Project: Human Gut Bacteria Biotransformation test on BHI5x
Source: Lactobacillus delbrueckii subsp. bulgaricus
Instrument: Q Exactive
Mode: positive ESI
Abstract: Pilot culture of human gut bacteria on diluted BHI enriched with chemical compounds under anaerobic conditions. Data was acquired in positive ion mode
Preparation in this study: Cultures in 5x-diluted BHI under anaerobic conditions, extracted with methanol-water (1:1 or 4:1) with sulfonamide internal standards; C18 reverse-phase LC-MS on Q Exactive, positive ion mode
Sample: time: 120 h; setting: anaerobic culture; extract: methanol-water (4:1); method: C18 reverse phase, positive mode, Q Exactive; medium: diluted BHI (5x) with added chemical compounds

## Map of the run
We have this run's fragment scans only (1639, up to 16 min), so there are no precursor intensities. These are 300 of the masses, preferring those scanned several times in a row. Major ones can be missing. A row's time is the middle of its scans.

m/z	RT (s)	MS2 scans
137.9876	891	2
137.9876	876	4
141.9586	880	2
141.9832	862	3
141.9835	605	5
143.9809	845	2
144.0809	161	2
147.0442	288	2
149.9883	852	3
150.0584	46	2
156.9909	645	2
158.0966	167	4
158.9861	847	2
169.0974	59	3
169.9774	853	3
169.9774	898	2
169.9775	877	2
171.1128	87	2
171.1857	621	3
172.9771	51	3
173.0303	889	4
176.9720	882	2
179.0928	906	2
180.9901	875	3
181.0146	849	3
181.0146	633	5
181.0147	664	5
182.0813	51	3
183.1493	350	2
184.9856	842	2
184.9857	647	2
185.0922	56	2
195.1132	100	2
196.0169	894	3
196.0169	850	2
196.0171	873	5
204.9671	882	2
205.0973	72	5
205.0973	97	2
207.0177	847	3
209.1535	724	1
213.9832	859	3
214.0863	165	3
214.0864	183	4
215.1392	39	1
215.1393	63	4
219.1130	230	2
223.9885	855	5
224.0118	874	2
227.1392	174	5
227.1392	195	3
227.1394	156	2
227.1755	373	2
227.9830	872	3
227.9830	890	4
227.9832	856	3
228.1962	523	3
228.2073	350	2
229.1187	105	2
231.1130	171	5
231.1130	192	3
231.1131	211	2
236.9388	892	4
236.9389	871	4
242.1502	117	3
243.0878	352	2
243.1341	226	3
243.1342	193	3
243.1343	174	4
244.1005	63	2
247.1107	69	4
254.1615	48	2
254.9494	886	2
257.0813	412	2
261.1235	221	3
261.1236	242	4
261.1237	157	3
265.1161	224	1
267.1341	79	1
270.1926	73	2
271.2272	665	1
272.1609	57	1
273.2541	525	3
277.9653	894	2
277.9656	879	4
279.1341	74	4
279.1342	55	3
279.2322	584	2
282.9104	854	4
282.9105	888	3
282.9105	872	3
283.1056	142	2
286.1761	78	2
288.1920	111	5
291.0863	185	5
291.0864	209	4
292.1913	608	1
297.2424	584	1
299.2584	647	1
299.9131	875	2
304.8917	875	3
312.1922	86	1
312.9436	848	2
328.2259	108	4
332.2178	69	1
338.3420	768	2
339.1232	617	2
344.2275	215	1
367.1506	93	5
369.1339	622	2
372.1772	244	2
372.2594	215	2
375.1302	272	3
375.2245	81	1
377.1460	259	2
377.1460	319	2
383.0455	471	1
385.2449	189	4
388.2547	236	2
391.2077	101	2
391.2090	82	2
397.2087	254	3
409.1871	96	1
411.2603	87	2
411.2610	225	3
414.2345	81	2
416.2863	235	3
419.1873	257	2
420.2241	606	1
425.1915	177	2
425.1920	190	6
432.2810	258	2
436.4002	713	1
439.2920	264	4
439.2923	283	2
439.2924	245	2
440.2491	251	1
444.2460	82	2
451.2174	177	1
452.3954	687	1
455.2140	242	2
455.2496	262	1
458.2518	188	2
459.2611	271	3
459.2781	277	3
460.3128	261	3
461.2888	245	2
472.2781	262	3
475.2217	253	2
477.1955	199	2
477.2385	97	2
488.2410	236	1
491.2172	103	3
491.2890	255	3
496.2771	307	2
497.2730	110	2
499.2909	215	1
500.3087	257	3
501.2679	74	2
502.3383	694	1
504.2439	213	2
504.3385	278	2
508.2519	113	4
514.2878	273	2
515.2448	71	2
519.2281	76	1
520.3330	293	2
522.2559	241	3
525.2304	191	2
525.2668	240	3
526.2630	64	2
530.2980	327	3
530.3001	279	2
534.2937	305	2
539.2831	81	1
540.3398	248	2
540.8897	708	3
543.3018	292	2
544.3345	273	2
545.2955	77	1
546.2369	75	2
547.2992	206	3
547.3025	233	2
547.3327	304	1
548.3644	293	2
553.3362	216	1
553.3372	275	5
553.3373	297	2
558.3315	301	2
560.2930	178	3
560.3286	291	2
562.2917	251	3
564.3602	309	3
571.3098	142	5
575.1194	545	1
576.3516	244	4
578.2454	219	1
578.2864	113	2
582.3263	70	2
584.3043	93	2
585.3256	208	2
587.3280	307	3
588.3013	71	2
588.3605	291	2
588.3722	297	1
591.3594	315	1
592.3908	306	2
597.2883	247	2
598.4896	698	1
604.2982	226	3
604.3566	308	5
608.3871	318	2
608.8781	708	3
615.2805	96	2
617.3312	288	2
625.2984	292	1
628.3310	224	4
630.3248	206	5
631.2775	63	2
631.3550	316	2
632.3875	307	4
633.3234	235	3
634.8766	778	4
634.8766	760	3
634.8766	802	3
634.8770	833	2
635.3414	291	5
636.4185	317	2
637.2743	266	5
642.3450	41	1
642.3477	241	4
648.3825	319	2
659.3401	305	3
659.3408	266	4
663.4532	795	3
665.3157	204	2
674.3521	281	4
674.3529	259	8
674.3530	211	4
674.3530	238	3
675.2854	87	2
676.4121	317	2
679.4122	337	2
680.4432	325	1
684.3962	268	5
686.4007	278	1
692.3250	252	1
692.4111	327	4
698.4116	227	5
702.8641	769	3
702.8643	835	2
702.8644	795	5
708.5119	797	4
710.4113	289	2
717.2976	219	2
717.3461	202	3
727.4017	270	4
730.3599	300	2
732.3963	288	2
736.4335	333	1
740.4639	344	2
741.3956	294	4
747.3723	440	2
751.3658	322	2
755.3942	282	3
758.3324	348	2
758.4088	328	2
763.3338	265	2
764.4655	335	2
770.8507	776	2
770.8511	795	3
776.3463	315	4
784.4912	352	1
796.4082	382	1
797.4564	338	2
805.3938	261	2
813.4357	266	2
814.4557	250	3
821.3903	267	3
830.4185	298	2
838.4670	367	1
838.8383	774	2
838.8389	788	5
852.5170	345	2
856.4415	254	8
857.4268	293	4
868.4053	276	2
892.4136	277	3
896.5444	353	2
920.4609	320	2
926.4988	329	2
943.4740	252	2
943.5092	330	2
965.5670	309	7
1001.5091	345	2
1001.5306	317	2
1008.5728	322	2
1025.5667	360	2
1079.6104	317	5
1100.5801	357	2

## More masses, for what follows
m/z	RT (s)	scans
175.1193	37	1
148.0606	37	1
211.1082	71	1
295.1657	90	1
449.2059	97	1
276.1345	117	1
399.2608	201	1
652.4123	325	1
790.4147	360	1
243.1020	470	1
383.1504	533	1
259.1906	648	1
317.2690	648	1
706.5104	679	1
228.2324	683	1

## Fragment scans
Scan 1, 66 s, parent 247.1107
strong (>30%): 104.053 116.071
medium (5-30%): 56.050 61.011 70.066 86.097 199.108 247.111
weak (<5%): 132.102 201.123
Fragments: 116.071 C5H10NO2+, 104.053 C4H10NS+, 70.066 C4H8N+, 56.050 C3H6N+. Likely Methionylproline, CSCCC(N)C(=O)N1CCCC1C(=O)O or a close isomer (C10H18N2O3S, [M+H]+). Class: Carboxylic acids and derivatives.

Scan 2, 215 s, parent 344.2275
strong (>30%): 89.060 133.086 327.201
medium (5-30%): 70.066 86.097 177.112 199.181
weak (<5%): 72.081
Fragment formulas: 327.201 C14H31O8+, 177.112 C8H17O4+, 133.086 C6H13O3+, 89.060 C4H9O2+. C14H30O8, seen as [M+NH4]+; assigned to heptaethylene glycol, OCCOCCOCCOCCOCCOCCOCCO. Class: Organooxygen compounds.
Possible structures for C14H30O8 [M+NH4]+ (probability):
  heptaethylene glycol, OCCOCCOCCOCCOCCOCCOCCO 94%
  not listed 6%

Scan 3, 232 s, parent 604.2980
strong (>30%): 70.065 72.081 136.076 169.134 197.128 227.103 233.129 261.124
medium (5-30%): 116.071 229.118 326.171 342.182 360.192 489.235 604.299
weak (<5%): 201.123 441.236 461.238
Assigned ions: 233.129 C13H17N2O2+, 227.103 C10H15N2O4+, 169.134 C9H17N2O+, 136.076 C8H10NO+, 72.081 C4H10N+, 70.065 C4H8N+. Tentatively beta-casochemotide-1, CC(C)C(NC(=O)C1CCCN1C(=O)C(N)Cc1ccc(O)cc1)C(=O)NC(CCC(=O)O)C(=O)N1CCCC1C(=O)O or a related isomer (C29H41N5O9, [M+H]+). Class: Polypeptides.

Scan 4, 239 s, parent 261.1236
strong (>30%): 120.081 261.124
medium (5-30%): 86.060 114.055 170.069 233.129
Assigned product ions: 233.129 C13H17N2O2+, 120.081 C8H10N+, 114.055 C5H8NO2+. Formula C14H16N2O3, ion [M+H]+. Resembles cyclo(Phe-4-Hyp) (O=C1NC(Cc2ccccc2)C(=O)N2CC(O)CC12) but not peak for peak; possibly an isomer. The isomer cyclo(-L-Phe-D-6-Hyp) (O=C1C(Cc2ccccc2)NC(=O)C2(O)CCCN12) fits about as well. (Carboxylic acids and derivatives)

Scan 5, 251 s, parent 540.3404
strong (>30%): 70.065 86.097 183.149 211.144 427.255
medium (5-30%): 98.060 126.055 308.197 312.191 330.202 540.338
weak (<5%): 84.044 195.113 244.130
Assigned ions: 427.255 C20H35N4O6+, 330.202 C15H28N3O5+, 211.144 C11H19N2O2+, 183.149 C10H19N2O+, 86.097 C5H12N+, 70.065 C4H8N+. Tentatively CCC(C)C(N)C(=O)N1CCCC1C(=O)N1CCCC1C(=O)NC(CC(C)C)C(=O)NC(C(=O)O)C(C)O or a related isomer (C26H45N5O7, [M+H]+). Class: Polypeptides.
Possible structures for C26H45N5O7 [M+H]+ (probability):
  CCC(C)C(N)C(=O)N1CCCC1C(=O)N1CCCC1C(=O)NC(CC(C)C)C(=O)NC(C(=O)O)C(C)O 28%
  CCC(C)C(N)C(=O)N1CCCC1C(=O)N1CCCC1C(=O)NC(C(=O)NC(C(=O)O)C(C)O)C(C)CC (in silico) 3%
  CC(C)CC(N)C(=O)N1CCCC1C(=O)N1CCCC1C(=O)NC(CC(C)C)C(=O)NC(C(=O)O)C(C)O (in silico) 3%
  not listed 66%

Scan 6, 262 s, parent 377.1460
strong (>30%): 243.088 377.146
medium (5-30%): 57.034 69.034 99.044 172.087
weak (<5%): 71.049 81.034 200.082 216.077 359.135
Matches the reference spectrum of Riboflavin. Formula C17H20N4O6, ion [M+H]+, structure Cc1cc2nc3c(O)nc(=O)nc-3n(CC(O)C(O)C(O)CO)c2cc1C. Isomers are not excluded. Compound class: Organoheterocyclic compounds / Pteridines and derivatives.

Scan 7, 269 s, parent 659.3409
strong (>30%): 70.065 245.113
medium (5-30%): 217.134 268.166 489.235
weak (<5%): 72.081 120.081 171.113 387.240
Fragment formulas: 489.235 C24H33N4O7+, 268.166 C13H22N3O3+, 245.113 C10H17N2O5+, 217.134 C13H17N2O+, 171.113 C8H15N2O2+, 70.065 C4H8N+. Tentatively CC(NC(=O)C(N)C(C)C)C(=O)N1CCCC1C(=O)NC(Cc1ccccc1)C(=O)N1CCCC1C(=O)NC(CCC(=O)O)C(=O)O or a related isomer (C32H46N6O9, [M+H]+). Class: Carboxylic acids and derivatives.

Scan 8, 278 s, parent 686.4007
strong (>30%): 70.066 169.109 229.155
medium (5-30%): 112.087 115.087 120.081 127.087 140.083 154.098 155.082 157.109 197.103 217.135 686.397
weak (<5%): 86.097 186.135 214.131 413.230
Assigned product ions: 169.109 C7H13N4O+, 70.066 C4H8N+. Tentatively CCC(C)C(NC(=O)C1CCCN1C(=O)C(Cc1ccccc1)NC(=O)C1CCCN1C(=O)CNC(=O)C(N)CCCNC(=N)N)C(=O)O or a related isomer (C33H51N9O7, [M+H]+). Class: Polypeptides.

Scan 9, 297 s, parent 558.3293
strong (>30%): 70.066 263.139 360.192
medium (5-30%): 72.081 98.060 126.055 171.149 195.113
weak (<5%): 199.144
Peaks explained: 360.192 C19H26N3O4+, 263.139 C14H19N2O3+, 70.066 C4H8N+. Likely CC(C)C(N)C(=O)NC(C(=O)N1CCCC1C(=O)N1CCCC1C(=O)NC(Cc1ccccc1)C(=O)O)C(C)C or a close isomer (C29H43N5O6, [M+H]+). Class: Polypeptides.

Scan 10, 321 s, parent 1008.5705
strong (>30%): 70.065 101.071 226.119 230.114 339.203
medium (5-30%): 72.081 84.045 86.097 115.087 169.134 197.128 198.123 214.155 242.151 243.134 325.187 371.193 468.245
Fragment formulas: 230.114 C9H16N3O4+, 226.119 C10H16N3O3+, 101.071 C4H9N2O+, 70.065 C4H8N+. Tentatively CCC(C)C(NC(=O)C(CCC(=O)O)NC(=O)C(CC(C)C)NC(=O)C(CCC(N)=O)NC(=O)C1CCCN1C(=O)C(N)C(C)C)C(=O)NC(C(=O)N1CCCC1C(=O)NC(CC(N)=O)C(=O)O)C(C)C or a related isomer (C46H77N11O14, [M+H]+).
Possible structures for C46H77N11O14 [M+H]+ (probability):
  CCC(C)C(NC(=O)C(CCC(=O)O)NC(=O)C(CC(C)C)NC(=O)C(CCC(N)=O)NC(=O)C1CCCN1C(=O)C(N)C(C)C)C(=O)NC(C(=O)N1CCCC1C(=O)NC(CC(N)=O)C(=O)O)C(C)C 24%
  not listed 76%

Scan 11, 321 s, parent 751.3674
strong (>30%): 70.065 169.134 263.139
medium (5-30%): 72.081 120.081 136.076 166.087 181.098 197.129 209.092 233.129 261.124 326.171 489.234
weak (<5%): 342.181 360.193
Fragments: 263.139 C14H19N2O3+, 169.134 C9H17N2O+, 136.076 C8H10NO+, 70.065 C4H8N+. Tentatively CC(C)C(NC(=O)C1CCCN1C(=O)C(N)Cc1ccc(O)cc1)C(=O)NC(CCC(=O)O)C(=O)N1CCCC1C(=O)NC(Cc1ccccc1)C(=O)O or a related isomer (C38H50N6O10, [M+H]+). Class: Carboxylic acids and derivatives.

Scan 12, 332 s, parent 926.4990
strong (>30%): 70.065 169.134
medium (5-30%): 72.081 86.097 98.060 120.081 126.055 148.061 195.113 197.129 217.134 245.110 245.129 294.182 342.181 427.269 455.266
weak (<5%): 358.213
Fragment formulas: 245.129 C14H17N2O2+, 217.134 C13H17N2O+, 197.129 C10H17N2O2+, 169.134 C9H17N2O+, 120.081 C8H10N+, 70.065 C4H8N+. Tentatively CCC(C)C(NC(=O)C(Cc1ccccc1)NC(=O)C1CCCN1C(=O)C1CCCN1C(=O)C(N)C(C)C)C(=O)NC(CCC(N)=O)C(=O)N1CCCC1C(=O)NC(CCC(=O)O)C(=O)O or a related isomer (C45H67N9O12, [M+H]+).
Possible structures for C45H67N9O12 [M+H]+ (probability):
  CCC(C)C(NC(=O)C(Cc1ccccc1)NC(=O)C1CCCN1C(=O)C1CCCN1C(=O)C(N)C(C)C)C(=O)NC(CCC(N)=O)C(=O)N1CCCC1C(=O)NC(CCC(=O)O)C(=O)O 15%
  CC(C)CC(NC(=O)C(Cc1ccccc1)NC(=O)C1CCCN1C(=O)C1CCCN1C(=O)C(N)C(C)C)C(=O)NC(CCC(N)=O)C(=O)N1CCCC1C(=O)NC(CCC(=O)O)C(=O)O (in silico) 4%
  not listed 81%

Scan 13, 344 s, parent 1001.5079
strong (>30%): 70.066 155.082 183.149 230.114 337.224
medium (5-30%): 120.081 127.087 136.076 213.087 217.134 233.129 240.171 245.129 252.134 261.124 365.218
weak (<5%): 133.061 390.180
Fragments: 230.114 C9H16N3O4+, 183.149 C10H19N2O+, 155.082 C7H11N2O2+, 70.066 C4H8N+. Tentatively CCC(C)C(NC(=O)C1CCCN1C(=O)CNC(=O)C1CCCN1C(=O)C(Cc1ccccc1)NC(=O)C1CCCN1C(=O)C(N)Cc1ccc(O)cc1)C(=O)N1CCCC1C(=O)NC(CC(N)=O)C(=O)O or a related isomer (C50H68N10O12, [M+H]+).
Possible structures for C50H68N10O12 [M+H]+ (probability):
  CCC(C)C(NC(=O)C1CCCN1C(=O)CNC(=O)C1CCCN1C(=O)C(Cc1ccccc1)NC(=O)C1CCCN1C(=O)C(N)Cc1ccc(O)cc1)C(=O)N1CCCC1C(=O)NC(CC(N)=O)C(=O)O 41%
  not listed 59%

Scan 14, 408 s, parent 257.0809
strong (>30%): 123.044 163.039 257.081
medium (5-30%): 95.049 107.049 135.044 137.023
Assigned ions: 163.039 C9H7O3+, 123.044 C7H7O2+, 107.049 C7H7O+. Level 2: Dihydrodaidzein | C15H12O4 | [M+H]+ | C1(=O)c2ccc(O)cc2OCC1c1ccc(O)cc1 Stereochemistry is not determined. Class: Phenylpropanoids and polyketides > Isoflavonoids.

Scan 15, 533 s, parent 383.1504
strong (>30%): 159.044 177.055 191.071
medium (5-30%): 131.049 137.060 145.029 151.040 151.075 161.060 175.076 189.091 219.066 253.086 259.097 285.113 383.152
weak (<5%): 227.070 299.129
Assigned ions: 177.055 C10H9O3+, 159.044 C10H7O2+. Tentatively COc1cc(C=CC(=O)CC(=O)C=Cc2ccc(OC)c(OC)c2)ccc1O or a related isomer (C22H22O6, [M+H]+).
Possible structures for C22H22O6 [M+H]+ (probability):
  COc1cc(C=CC(=O)CC(=O)C=Cc2ccc(OC)c(OC)c2)ccc1O 19%
  COc1cc(C=CC(=O)CC(=O)C=Cc2cc(C)c(O)c(OC)c2)ccc1O 17%
  1,8-bis(4-hydroxy-3-methoxyphenyl)octa-1,6-diene-3,5-dione, COc1cc(C=CC(=O)CC(=O)C=CCc2ccc(O)c(OC)c2)ccc1O 10%
  COC1=CC(C=CC(=O)C=C(O)C=Cc2ccc(O)c(OC)c2)=CCC=C1O 5%
  COc1cc(C=CC(=O)CC(=O)C(C)=Cc2ccc(O)c(OC)c2)ccc1O (in silico) 3%
  not listed 46%

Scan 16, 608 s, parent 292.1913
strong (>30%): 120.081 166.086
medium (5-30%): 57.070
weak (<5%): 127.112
Characteristic ions: 120.081 phenylalanine immonium. C17H25NO3, seen as [M+H]+. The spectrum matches Phe-C8:0, CCCCCCCC(=O)NC(Cc1ccccc1)C(=O)O (MSI level 2).

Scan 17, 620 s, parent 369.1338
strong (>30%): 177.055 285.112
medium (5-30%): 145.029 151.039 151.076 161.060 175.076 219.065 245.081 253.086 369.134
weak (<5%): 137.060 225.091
Diagnostic: 177.055 feruloyl acylium. Level 2: curcumin | C21H20O6 | [M+H]+ | COc1cc(C=CC(=O)CC(=O)C=Cc2ccc(O)c(OC)c2)ccc1O The spectrum does not separate it from COc1ccc(C=CC(=O)CC(=O)C=Cc2cccc(O)c2OC)cc1O. Belongs to Phenylpropanoids and polyketides / Diarylheptanoids.

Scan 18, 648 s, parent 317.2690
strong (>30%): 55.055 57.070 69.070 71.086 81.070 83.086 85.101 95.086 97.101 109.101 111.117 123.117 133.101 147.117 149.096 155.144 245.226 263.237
Peaks explained: 95.086 C7H11+, 81.070 C6H9+. Likely 9,10-Dihydroxystearic acid, CCCCCCCCC(O)C(O)CCCCCCCC(=O)O or a close isomer (C18H36O4, [M+H]+). Class: Fatty Acyls.

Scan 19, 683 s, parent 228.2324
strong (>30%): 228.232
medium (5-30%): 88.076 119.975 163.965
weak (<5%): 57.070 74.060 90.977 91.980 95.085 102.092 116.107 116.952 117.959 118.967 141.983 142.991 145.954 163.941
Assigned ions: 116.107 C6H14NO+, 102.092 C5H12NO+, 88.076 C4H10NO+, 57.070 C4H9+. Likely Tetradecanamide, CCCCCCCCCCCCCC(N)=O or a close isomer (C14H29NO, [M+H]+).

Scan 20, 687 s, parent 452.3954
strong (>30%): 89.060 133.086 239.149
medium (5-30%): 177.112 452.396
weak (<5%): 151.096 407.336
Assigned product ions: 407.336 C22H47O6+, 239.149 C10H23O6+, 151.096 C6H15O4+. Likely CCCCCCCCCCCCCCOCCOCCOCCOCCOCCO or a close isomer (C24H50O6, [M+NH4]+). Class: Organooxygen compounds.

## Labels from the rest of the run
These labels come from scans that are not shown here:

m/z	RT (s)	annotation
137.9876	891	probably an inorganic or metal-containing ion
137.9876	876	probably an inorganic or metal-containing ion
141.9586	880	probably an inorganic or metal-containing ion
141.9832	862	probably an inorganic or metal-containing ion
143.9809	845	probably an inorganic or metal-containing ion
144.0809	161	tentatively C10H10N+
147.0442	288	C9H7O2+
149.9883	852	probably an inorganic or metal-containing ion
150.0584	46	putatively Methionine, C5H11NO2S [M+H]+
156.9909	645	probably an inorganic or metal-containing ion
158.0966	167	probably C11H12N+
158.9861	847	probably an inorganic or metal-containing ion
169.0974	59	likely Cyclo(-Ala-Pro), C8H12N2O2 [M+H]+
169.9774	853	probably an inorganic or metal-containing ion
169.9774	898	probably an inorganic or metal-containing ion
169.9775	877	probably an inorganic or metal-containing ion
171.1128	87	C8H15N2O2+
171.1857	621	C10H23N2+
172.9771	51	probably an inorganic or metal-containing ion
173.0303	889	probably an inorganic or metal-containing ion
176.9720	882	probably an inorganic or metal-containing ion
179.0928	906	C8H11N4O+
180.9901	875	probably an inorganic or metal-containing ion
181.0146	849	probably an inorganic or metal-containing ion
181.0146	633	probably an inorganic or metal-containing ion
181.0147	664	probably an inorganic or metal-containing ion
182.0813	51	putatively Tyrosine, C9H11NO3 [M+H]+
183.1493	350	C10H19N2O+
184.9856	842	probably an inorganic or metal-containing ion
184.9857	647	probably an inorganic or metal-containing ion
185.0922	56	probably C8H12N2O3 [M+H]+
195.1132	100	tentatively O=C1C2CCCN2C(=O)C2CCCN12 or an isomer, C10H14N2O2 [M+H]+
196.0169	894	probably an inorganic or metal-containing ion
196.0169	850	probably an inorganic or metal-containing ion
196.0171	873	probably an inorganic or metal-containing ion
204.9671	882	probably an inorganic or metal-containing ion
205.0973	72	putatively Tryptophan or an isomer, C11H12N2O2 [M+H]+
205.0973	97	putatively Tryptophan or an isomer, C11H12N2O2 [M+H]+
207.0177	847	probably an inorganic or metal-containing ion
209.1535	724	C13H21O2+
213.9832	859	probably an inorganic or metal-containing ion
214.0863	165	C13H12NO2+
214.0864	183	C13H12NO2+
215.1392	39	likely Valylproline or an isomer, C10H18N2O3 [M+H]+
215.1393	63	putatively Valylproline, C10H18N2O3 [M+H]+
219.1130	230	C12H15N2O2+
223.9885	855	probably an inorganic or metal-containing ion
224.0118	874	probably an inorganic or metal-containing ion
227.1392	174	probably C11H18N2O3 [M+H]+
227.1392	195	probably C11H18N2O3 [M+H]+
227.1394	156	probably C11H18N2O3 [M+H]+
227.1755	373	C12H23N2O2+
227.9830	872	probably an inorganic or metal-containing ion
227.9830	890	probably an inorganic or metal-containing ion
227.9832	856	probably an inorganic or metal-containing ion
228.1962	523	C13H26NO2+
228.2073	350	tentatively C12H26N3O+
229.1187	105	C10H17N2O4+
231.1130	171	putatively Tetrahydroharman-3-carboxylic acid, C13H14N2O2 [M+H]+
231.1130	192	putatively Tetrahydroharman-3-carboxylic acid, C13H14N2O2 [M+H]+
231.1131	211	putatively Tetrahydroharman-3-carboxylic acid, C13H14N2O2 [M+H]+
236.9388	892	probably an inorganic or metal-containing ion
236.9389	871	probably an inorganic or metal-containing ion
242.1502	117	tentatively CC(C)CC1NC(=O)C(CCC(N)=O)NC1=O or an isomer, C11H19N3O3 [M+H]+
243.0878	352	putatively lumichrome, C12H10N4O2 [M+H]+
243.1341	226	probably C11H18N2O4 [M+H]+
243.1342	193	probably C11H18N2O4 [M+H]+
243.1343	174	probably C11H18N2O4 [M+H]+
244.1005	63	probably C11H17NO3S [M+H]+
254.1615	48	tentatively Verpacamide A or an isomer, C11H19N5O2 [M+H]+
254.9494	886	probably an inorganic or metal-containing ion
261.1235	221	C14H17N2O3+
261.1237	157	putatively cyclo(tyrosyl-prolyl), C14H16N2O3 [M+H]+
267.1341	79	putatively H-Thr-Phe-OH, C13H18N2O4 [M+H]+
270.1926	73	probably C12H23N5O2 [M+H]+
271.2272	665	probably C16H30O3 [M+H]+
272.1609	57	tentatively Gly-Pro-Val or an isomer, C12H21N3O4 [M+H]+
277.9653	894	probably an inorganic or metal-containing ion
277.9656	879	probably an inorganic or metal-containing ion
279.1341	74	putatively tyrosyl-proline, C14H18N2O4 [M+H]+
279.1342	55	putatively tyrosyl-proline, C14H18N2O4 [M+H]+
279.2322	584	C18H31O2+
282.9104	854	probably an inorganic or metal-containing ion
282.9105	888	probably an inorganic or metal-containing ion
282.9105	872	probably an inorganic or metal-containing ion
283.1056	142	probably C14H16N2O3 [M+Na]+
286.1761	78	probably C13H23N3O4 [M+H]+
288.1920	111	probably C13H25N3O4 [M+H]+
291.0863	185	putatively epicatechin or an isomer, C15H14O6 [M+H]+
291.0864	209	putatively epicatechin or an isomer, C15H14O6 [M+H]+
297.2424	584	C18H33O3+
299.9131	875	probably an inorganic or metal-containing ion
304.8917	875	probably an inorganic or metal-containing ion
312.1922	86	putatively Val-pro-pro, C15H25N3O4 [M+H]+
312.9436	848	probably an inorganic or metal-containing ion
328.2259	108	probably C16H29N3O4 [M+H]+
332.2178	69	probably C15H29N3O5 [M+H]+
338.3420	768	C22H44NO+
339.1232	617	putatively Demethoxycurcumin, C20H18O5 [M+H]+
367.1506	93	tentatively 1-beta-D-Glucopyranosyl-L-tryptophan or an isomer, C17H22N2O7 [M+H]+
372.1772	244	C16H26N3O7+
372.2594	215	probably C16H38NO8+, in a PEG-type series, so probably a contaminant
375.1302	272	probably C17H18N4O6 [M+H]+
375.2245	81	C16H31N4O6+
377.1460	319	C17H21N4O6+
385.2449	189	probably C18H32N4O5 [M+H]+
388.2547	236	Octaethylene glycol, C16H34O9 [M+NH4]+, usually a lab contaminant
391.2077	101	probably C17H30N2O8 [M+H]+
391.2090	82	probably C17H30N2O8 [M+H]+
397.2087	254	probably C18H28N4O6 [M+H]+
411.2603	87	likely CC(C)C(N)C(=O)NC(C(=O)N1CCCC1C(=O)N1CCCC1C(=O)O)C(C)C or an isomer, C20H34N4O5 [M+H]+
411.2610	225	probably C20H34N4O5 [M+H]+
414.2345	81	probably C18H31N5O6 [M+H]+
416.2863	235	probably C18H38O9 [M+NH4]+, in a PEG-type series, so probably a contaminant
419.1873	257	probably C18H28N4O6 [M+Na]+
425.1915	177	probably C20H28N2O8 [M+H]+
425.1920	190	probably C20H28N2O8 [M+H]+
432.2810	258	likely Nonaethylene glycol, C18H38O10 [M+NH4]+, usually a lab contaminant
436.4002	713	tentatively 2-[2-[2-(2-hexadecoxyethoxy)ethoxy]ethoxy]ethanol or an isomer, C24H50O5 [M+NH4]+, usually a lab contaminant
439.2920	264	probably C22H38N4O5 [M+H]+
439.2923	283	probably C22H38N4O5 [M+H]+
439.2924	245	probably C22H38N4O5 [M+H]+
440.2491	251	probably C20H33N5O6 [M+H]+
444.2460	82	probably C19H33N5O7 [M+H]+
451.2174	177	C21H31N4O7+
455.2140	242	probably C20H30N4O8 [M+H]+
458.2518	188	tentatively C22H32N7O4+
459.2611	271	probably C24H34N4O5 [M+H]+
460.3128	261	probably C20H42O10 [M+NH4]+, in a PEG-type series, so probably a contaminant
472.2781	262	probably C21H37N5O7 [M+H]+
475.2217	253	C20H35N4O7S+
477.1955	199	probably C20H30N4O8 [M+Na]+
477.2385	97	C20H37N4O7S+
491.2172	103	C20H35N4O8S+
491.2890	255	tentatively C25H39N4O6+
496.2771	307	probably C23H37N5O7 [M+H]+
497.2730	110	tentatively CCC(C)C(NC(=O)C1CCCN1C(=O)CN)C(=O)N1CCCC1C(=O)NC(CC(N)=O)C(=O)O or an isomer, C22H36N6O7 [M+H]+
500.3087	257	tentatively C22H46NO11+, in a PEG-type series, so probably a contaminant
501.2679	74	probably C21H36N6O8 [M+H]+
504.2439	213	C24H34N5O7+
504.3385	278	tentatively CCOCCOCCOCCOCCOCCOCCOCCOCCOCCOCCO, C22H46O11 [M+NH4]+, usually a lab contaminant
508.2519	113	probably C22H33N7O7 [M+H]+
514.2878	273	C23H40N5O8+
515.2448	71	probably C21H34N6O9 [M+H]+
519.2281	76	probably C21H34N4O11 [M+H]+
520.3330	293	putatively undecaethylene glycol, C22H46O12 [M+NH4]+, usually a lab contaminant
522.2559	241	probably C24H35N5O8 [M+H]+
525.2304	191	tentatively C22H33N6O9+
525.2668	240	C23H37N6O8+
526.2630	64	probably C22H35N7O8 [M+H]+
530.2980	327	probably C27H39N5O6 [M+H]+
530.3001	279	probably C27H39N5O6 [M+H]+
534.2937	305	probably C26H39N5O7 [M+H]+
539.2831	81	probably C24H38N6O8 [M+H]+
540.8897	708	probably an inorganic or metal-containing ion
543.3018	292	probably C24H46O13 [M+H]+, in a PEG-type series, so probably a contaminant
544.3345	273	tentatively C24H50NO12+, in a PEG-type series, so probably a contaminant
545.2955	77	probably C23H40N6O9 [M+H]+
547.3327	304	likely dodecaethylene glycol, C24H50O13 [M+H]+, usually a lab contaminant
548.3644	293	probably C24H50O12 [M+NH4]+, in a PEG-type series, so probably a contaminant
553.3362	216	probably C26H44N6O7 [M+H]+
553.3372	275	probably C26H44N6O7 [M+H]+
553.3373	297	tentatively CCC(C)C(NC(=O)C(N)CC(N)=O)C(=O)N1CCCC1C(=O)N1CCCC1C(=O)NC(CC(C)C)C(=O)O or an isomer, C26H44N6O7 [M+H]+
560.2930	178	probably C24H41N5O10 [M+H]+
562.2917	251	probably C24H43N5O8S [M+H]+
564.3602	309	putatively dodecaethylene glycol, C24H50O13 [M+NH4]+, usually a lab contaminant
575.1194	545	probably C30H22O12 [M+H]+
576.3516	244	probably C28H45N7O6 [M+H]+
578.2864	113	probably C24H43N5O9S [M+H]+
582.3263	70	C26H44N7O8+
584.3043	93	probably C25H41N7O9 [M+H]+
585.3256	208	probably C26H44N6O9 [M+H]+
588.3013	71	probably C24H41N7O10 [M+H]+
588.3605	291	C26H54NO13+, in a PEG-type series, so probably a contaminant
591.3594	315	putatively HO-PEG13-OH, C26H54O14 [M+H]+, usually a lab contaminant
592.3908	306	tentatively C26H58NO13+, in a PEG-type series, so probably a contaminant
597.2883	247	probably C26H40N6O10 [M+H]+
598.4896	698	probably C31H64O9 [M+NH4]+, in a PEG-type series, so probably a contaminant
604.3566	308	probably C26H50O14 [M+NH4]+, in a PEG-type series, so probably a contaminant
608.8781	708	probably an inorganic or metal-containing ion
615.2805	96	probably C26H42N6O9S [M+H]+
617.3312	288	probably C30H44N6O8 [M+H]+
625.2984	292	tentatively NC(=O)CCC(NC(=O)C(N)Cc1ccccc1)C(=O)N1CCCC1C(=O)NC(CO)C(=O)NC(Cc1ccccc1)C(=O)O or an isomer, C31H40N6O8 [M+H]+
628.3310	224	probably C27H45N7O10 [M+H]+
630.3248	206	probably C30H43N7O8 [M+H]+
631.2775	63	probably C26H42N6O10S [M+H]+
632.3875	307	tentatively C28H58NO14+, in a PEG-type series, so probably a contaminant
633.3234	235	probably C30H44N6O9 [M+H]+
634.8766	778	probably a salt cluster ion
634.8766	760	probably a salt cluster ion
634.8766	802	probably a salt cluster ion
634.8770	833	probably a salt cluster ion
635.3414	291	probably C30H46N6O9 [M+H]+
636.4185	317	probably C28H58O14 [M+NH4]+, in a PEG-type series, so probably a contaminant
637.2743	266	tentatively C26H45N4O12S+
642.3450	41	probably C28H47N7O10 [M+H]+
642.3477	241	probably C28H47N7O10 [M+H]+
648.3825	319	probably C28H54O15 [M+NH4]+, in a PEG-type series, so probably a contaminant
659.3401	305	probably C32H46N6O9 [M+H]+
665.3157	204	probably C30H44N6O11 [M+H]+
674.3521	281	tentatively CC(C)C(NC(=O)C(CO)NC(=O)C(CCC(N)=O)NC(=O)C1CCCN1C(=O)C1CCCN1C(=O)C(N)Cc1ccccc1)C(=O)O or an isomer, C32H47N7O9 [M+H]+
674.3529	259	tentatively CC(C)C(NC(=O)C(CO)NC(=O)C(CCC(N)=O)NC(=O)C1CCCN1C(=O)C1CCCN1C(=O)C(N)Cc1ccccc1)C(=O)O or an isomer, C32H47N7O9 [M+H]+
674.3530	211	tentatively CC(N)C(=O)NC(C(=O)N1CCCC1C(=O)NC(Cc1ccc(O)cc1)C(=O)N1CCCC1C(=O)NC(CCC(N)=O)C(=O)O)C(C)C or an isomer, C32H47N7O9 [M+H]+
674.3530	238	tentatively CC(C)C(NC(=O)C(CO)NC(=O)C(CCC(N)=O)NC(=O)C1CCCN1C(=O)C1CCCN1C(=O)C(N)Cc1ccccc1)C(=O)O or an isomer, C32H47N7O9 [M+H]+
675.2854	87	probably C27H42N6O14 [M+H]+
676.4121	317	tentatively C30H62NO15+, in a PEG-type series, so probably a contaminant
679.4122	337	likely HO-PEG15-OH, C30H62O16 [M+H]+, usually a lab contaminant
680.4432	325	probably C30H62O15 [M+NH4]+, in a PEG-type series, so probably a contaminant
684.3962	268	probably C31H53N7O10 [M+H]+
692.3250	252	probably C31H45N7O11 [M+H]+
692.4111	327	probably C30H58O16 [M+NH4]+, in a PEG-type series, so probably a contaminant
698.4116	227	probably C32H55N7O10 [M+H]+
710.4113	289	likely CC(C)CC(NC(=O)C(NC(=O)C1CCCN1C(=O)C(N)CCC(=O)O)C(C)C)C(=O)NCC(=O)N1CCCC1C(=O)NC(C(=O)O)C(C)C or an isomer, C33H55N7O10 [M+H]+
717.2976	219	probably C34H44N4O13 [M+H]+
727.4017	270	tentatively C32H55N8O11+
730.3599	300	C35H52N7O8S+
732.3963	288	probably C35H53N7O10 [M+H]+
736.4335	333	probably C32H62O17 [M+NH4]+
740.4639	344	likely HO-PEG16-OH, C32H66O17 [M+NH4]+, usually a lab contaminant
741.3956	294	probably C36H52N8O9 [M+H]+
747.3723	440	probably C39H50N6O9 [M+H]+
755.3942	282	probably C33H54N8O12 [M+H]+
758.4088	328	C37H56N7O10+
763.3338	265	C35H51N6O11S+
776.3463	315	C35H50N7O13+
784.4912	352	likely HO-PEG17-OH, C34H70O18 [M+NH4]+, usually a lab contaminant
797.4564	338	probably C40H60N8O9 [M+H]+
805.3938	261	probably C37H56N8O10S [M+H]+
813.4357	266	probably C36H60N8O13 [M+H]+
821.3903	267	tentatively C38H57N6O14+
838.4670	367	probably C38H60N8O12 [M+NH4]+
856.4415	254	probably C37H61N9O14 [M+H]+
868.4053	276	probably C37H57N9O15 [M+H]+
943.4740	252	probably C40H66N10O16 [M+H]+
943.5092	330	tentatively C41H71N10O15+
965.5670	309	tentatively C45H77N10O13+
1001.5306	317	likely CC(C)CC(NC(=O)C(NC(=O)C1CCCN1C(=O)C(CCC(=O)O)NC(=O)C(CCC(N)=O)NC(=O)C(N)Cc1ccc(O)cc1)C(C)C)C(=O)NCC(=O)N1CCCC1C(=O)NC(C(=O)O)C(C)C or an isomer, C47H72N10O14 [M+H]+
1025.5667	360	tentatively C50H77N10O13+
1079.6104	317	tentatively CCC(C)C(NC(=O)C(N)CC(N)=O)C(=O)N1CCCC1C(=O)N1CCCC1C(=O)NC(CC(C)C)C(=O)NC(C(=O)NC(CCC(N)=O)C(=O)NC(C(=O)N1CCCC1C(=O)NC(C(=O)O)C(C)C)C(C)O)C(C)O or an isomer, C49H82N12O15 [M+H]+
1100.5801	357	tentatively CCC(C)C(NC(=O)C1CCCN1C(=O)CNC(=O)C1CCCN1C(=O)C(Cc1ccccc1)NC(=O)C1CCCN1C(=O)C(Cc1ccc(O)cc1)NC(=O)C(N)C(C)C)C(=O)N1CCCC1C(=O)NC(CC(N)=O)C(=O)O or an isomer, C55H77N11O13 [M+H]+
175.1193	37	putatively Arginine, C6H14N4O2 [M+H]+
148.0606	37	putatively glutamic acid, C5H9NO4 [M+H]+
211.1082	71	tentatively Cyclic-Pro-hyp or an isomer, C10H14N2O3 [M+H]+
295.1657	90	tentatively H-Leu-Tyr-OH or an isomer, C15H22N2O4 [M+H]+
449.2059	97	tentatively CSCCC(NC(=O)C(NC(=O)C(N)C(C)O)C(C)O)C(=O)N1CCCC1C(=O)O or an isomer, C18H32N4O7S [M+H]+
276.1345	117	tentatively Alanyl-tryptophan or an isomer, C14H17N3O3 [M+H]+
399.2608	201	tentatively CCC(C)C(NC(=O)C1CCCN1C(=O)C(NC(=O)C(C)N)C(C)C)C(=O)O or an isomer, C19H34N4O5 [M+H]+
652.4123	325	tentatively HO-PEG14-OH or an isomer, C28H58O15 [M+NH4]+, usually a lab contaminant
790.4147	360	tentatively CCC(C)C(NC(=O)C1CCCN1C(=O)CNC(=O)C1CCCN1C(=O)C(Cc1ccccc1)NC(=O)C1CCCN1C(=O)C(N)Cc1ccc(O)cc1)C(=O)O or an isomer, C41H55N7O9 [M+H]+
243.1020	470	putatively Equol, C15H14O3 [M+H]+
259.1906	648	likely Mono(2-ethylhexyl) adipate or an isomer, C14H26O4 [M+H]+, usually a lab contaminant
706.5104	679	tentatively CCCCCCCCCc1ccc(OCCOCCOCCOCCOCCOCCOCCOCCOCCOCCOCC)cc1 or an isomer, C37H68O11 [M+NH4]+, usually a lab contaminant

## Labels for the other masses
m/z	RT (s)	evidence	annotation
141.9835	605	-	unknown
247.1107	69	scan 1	likely Methionylproline or an isomer, C10H18N2O3S [M+H]+
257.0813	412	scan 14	putatively Dihydrodaidzein, C15H12O4 [M+H]+
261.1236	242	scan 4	tentatively cyclo(Phe-4-Hyp) or an isomer, C14H16N2O3 [M+H]+
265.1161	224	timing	probably [M+Na]+ of the molecule that gives 243.1341 (C11H18N2O4)
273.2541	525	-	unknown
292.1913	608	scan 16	putatively Phe-C8:0, C17H25NO3 [M+H]+
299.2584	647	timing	probably [M+H-H2O]+ of the molecule that gives 317.2690 (likely 9,10-Dihydroxystearic acid or an isomer)
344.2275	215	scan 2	heptaethylene glycol, C14H30O8 [M+NH4]+, usually a lab contaminant
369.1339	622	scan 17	putatively curcumin or an isomer, C21H20O6 [M+H]+
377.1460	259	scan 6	putatively Riboflavin, C17H20N4O6 [M+H]+
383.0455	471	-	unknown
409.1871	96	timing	probably [2M+H]+ of the molecule that gives 205.0973 (putatively Tryptophan or an isomer)
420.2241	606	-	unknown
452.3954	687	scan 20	likely CCCCCCCCCCCCCCOCCOCCOCCOCCOCCO or an isomer, C24H50O6 [M+NH4]+, usually a lab contaminant
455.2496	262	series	probably a PEG-type polymer or detergent, one of a series with steps of C2H4O
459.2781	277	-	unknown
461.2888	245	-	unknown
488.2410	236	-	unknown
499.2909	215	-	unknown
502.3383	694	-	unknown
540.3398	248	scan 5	tentatively CCC(C)C(N)C(=O)N1CCCC1C(=O)N1CCCC1C(=O)NC(CC(C)C)C(=O)NC(C(=O)O)C(C)O or an isomer, C26H45N5O7 [M+H]+
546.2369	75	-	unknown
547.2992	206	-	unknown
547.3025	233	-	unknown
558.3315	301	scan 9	likely CC(C)C(N)C(=O)NC(C(=O)N1CCCC1C(=O)N1CCCC1C(=O)NC(Cc1ccccc1)C(=O)O)C(C)C or an isomer, C29H43N5O6 [M+H]+
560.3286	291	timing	probably [M+NH4]+ of the molecule that gives 543.3018 (C24H46O13), in a PEG-type series, so probably a contaminant
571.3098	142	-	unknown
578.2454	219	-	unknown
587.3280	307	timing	probably [M+H]+ of the molecule that gives 604.3566 (C26H50O14), in a PEG-type series, so probably a contaminant
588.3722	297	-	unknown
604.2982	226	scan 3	tentatively beta-casochemotide-1 or an isomer, C29H41N5O9 [M+H]+
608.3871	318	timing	probably [M+NH4]+ of the molecule that gives 591.3594 (putatively HO-PEG13-OH), usually a lab contaminant
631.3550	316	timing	probably [M+H]+ of the molecule that gives 648.3825 (C28H54O15), in a PEG-type series, so probably a contaminant
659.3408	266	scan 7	tentatively CC(NC(=O)C(N)C(C)C)C(=O)N1CCCC1C(=O)NC(Cc1ccccc1)C(=O)N1CCCC1C(=O)NC(CCC(=O)O)C(=O)O or an isomer, C32H46N6O9 [M+H]+
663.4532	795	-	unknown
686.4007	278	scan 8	tentatively CCC(C)C(NC(=O)C1CCCN1C(=O)C(Cc1ccccc1)NC(=O)C1CCCN1C(=O)CNC(=O)C(N)CCCNC(=N)N)C(=O)O or an isomer, C33H51N9O7 [M+H]+
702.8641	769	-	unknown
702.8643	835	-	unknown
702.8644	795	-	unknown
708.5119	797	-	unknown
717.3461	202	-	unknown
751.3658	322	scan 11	tentatively CC(C)C(NC(=O)C1CCCN1C(=O)C(N)Cc1ccc(O)cc1)C(=O)NC(CCC(=O)O)C(=O)N1CCCC1C(=O)NC(Cc1ccccc1)C(=O)O or an isomer, C38H50N6O10 [M+H]+
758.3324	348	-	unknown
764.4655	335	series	probably a PEG-type polymer or detergent, one of a series with steps of C2H4O
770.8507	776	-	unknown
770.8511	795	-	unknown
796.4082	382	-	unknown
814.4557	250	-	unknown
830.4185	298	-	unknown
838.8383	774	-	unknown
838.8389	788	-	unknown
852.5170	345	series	probably a PEG-type polymer or detergent, one of a series with steps of C2H4O
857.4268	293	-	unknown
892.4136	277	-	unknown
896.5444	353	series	probably a PEG-type polymer or detergent, one of a series with steps of C2H4O
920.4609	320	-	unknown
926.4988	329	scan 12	tentatively CCC(C)C(NC(=O)C(Cc1ccccc1)NC(=O)C1CCCN1C(=O)C1CCCN1C(=O)C(N)C(C)C)C(=O)NC(CCC(N)=O)C(=O)N1CCCC1C(=O)NC(CCC(=O)O)C(=O)O or an isomer, C45H67N9O12 [M+H]+
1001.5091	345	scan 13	tentatively CCC(C)C(NC(=O)C1CCCN1C(=O)CNC(=O)C1CCCN1C(=O)C(Cc1ccccc1)NC(=O)C1CCCN1C(=O)C(N)Cc1ccc(O)cc1)C(=O)N1CCCC1C(=O)NC(CC(N)=O)C(=O)O or an isomer, C50H68N10O12 [M+H]+
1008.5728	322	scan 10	tentatively CCC(C)C(NC(=O)C(CCC(=O)O)NC(=O)C(CC(C)C)NC(=O)C(CCC(N)=O)NC(=O)C1CCCN1C(=O)C(N)C(C)C)C(=O)NC(C(=O)N1CCCC1C(=O)NC(CC(N)=O)C(=O)O)C(C)C or an isomer, C46H77N11O14 [M+H]+
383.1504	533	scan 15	tentatively COc1cc(C=CC(=O)CC(=O)C=Cc2ccc(OC)c(OC)c2)ccc1O or an isomer, C22H22O6 [M+H]+
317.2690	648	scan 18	likely 9,10-Dihydroxystearic acid or an isomer, C18H36O4 [M+H]+
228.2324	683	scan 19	likely Tetradecanamide or an isomer, C14H29NO [M+H]+, usually a lab contaminant

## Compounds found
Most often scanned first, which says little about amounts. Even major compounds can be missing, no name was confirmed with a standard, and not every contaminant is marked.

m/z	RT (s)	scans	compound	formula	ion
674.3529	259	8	tentatively CC(C)C(NC(=O)C(CO)NC(=O)C(CCC(N)=O)NC(=O)C1CCCN1C(=O)C1CCCN1C(=O)C(N)Cc1ccccc1)C(=O)O or an isomer	C32H47N7O9	[M+H]+
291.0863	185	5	putatively epicatechin or an isomer	C15H14O6	[M+H]+
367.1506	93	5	tentatively 1-beta-D-Glucopyranosyl-L-tryptophan or an isomer	C17H22N2O7	[M+H]+
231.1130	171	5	putatively Tetrahydroharman-3-carboxylic acid	C13H14N2O2	[M+H]+
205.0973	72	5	putatively Tryptophan or an isomer	C11H12N2O2	[M+H]+
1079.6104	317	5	tentatively CCC(C)C(NC(=O)C(N)CC(N)=O)C(=O)N1CCCC1C(=O)N1CCCC1C(=O)NC(CC(C)C)C(=O)NC(C(=O)NC(CCC(N)=O)C(=O)NC(C(=O)N1CCCC1C(=O)NC(C(=O)O)C(C)C)C(C)O)C(C)O or an isomer	C49H82N12O15	[M+H]+
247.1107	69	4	likely Methionylproline or an isomer	C10H18N2O3S	[M+H]+
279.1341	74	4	putatively tyrosyl-proline	C14H18N2O4	[M+H]+
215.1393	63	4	putatively Valylproline	C10H18N2O3	[M+H]+
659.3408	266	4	tentatively CC(NC(=O)C(N)C(C)C)C(=O)N1CCCC1C(=O)NC(Cc1ccccc1)C(=O)N1CCCC1C(=O)NC(CCC(=O)O)C(=O)O or an isomer	C32H46N6O9	[M+H]+
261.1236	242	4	tentatively cyclo(Phe-4-Hyp) or an isomer	C14H16N2O3	[M+H]+
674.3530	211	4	tentatively CC(N)C(=O)NC(C(=O)N1CCCC1C(=O)NC(Cc1ccc(O)cc1)C(=O)N1CCCC1C(=O)NC(CCC(N)=O)C(=O)O)C(C)C or an isomer	C32H47N7O9	[M+H]+
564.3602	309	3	putatively dodecaethylene glycol, usually a lab contaminant	C24H50O13	[M+NH4]+
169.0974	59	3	likely Cyclo(-Ala-Pro)	C8H12N2O2	[M+H]+
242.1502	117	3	tentatively CC(C)CC1NC(=O)C(CCC(N)=O)NC1=O or an isomer	C11H19N3O3	[M+H]+
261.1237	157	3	putatively cyclo(tyrosyl-prolyl)	C14H16N2O3	[M+H]+
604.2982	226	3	tentatively beta-casochemotide-1 or an isomer	C29H41N5O9	[M+H]+
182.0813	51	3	putatively Tyrosine	C9H11NO3	[M+H]+
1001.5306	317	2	likely CC(C)CC(NC(=O)C(NC(=O)C1CCCN1C(=O)C(CCC(=O)O)NC(=O)C(CCC(N)=O)NC(=O)C(N)Cc1ccc(O)cc1)C(C)C)C(=O)NCC(=O)N1CCCC1C(=O)NC(C(=O)O)C(C)C or an isomer	C47H72N10O14	[M+H]+
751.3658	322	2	tentatively CC(C)C(NC(=O)C1CCCN1C(=O)C(N)Cc1ccc(O)cc1)C(=O)NC(CCC(=O)O)C(=O)N1CCCC1C(=O)NC(Cc1ccccc1)C(=O)O or an isomer	C38H50N6O10	[M+H]+
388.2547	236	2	Octaethylene glycol, usually a lab contaminant	C16H34O9	[M+NH4]+
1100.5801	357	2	tentatively CCC(C)C(NC(=O)C1CCCN1C(=O)CNC(=O)C1CCCN1C(=O)C(Cc1ccccc1)NC(=O)C1CCCN1C(=O)C(Cc1ccc(O)cc1)NC(=O)C(N)C(C)C)C(=O)N1CCCC1C(=O)NC(CC(N)=O)C(=O)O or an isomer	C55H77N11O13	[M+H]+
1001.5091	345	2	tentatively CCC(C)C(NC(=O)C1CCCN1C(=O)CNC(=O)C1CCCN1C(=O)C(Cc1ccccc1)NC(=O)C1CCCN1C(=O)C(N)Cc1ccc(O)cc1)C(=O)N1CCCC1C(=O)NC(CC(N)=O)C(=O)O or an isomer	C50H68N10O12	[M+H]+
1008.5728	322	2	tentatively CCC(C)C(NC(=O)C(CCC(=O)O)NC(=O)C(CC(C)C)NC(=O)C(CCC(N)=O)NC(=O)C1CCCN1C(=O)C(N)C(C)C)C(=O)NC(C(=O)N1CCCC1C(=O)NC(CC(N)=O)C(=O)O)C(C)C or an isomer	C46H77N11O14	[M+H]+
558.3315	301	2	likely CC(C)C(N)C(=O)NC(C(=O)N1CCCC1C(=O)N1CCCC1C(=O)NC(Cc1ccccc1)C(=O)O)C(C)C or an isomer	C29H43N5O6	[M+H]+
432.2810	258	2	likely Nonaethylene glycol, usually a lab contaminant	C18H38O10	[M+NH4]+
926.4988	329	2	tentatively CCC(C)C(NC(=O)C(Cc1ccccc1)NC(=O)C1CCCN1C(=O)C1CCCN1C(=O)C(N)C(C)C)C(=O)NC(CCC(N)=O)C(=O)N1CCCC1C(=O)NC(CCC(=O)O)C(=O)O or an isomer	C45H67N9O12	[M+H]+
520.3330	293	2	putatively undecaethylene glycol, usually a lab contaminant	C22H46O12	[M+NH4]+
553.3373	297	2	tentatively CCC(C)C(NC(=O)C(N)CC(N)=O)C(=O)N1CCCC1C(=O)N1CCCC1C(=O)NC(CC(C)C)C(=O)O or an isomer	C26H44N6O7	[M+H]+
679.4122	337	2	likely HO-PEG15-OH, usually a lab contaminant	C30H62O16	[M+H]+
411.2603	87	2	likely CC(C)C(N)C(=O)NC(C(=O)N1CCCC1C(=O)N1CCCC1C(=O)O)C(C)C or an isomer	C20H34N4O5	[M+H]+
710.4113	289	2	likely CC(C)CC(NC(=O)C(NC(=O)C1CCCN1C(=O)C(N)CCC(=O)O)C(C)C)C(=O)NCC(=O)N1CCCC1C(=O)NC(C(=O)O)C(C)C or an isomer	C33H55N7O10	[M+H]+
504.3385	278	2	tentatively CCOCCOCCOCCOCCOCCOCCOCCOCCOCCOCCO, usually a lab contaminant	C22H46O11	[M+NH4]+
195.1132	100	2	tentatively O=C1C2CCCN2C(=O)C2CCCN12 or an isomer	C10H14N2O2	[M+H]+
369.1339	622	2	putatively curcumin or an isomer	C21H20O6	[M+H]+
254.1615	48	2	tentatively Verpacamide A or an isomer	C11H19N5O2	[M+H]+
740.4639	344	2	likely HO-PEG16-OH, usually a lab contaminant	C32H66O17	[M+NH4]+
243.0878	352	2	putatively lumichrome	C12H10N4O2	[M+H]+
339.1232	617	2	putatively Demethoxycurcumin	C20H18O5	[M+H]+
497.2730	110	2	tentatively CCC(C)C(NC(=O)C1CCCN1C(=O)CN)C(=O)N1CCCC1C(=O)NC(CC(N)=O)C(=O)O or an isomer	C22H36N6O7	[M+H]+
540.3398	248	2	tentatively CCC(C)C(N)C(=O)N1CCCC1C(=O)N1CCCC1C(=O)NC(CC(C)C)C(=O)NC(C(=O)O)C(C)O or an isomer	C26H45N5O7	[M+H]+
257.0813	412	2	putatively Dihydrodaidzein	C15H12O4	[M+H]+
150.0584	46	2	putatively Methionine	C5H11NO2S	[M+H]+
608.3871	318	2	putatively HO-PEG13-OH, usually a lab contaminant	C26H54O14	probably [M+NH4]+
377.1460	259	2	putatively Riboflavin	C17H20N4O6	[M+H]+
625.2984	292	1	tentatively NC(=O)CCC(NC(=O)C(N)Cc1ccccc1)C(=O)N1CCCC1C(=O)NC(CO)C(=O)NC(Cc1ccccc1)C(=O)O or an isomer	C31H40N6O8	[M+H]+
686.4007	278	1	tentatively CCC(C)C(NC(=O)C1CCCN1C(=O)C(Cc1ccccc1)NC(=O)C1CCCN1C(=O)CNC(=O)C(N)CCCNC(=N)N)C(=O)O or an isomer	C33H51N9O7	[M+H]+
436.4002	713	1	tentatively 2-[2-[2-(2-hexadecoxyethoxy)ethoxy]ethoxy]ethanol or an isomer, usually a lab contaminant	C24H50O5	[M+NH4]+
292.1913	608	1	putatively Phe-C8:0	C17H25NO3	[M+H]+
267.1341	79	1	putatively H-Thr-Phe-OH	C13H18N2O4	[M+H]+
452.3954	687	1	likely CCCCCCCCCCCCCCOCCOCCOCCOCCOCCO or an isomer, usually a lab contaminant	C24H50O6	[M+NH4]+
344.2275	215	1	heptaethylene glycol, usually a lab contaminant	C14H30O8	[M+NH4]+
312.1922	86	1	putatively Val-pro-pro	C15H25N3O4	[M+H]+
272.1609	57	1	tentatively Gly-Pro-Val or an isomer	C12H21N3O4	[M+H]+
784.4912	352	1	likely HO-PEG17-OH, usually a lab contaminant	C34H70O18	[M+NH4]+
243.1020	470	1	putatively Equol	C15H14O3	[M+H]+
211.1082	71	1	tentatively Cyclic-Pro-hyp or an isomer	C10H14N2O3	[M+H]+
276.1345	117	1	tentatively Alanyl-tryptophan or an isomer	C14H17N3O3	[M+H]+
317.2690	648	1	likely 9,10-Dihydroxystearic acid or an isomer	C18H36O4	[M+H]+
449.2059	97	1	tentatively CSCCC(NC(=O)C(NC(=O)C(N)C(C)O)C(C)O)C(=O)N1CCCC1C(=O)O or an isomer	C18H32N4O7S	[M+H]+
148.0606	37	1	putatively glutamic acid	C5H9NO4	[M+H]+
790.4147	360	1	tentatively CCC(C)C(NC(=O)C1CCCN1C(=O)CNC(=O)C1CCCN1C(=O)C(Cc1ccccc1)NC(=O)C1CCCN1C(=O)C(N)Cc1ccc(O)cc1)C(=O)O or an isomer	C41H55N7O9	[M+H]+
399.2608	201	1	tentatively CCC(C)C(NC(=O)C1CCCN1C(=O)C(NC(=O)C(C)N)C(C)C)C(=O)O or an isomer	C19H34N4O5	[M+H]+
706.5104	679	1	tentatively CCCCCCCCCc1ccc(OCCOCCOCCOCCOCCOCCOCCOCCOCCOCCOCC)cc1 or an isomer, usually a lab contaminant	C37H68O11	[M+NH4]+
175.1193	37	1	putatively Arginine	C6H14N4O2	[M+H]+
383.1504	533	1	tentatively COc1cc(C=CC(=O)CC(=O)C=Cc2ccc(OC)c(OC)c2)ccc1O or an isomer	C22H22O6	[M+H]+
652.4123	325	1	tentatively HO-PEG14-OH or an isomer, usually a lab contaminant	C28H58O15	[M+NH4]+
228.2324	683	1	likely Tetradecanamide or an isomer, usually a lab contaminant	C14H29NO	[M+H]+
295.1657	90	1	tentatively H-Leu-Tyr-OH or an isomer	C15H22N2O4	[M+H]+
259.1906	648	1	likely Mono(2-ethylhexyl) adipate or an isomer, usually a lab contaminant	C14H26O4	[M+H]+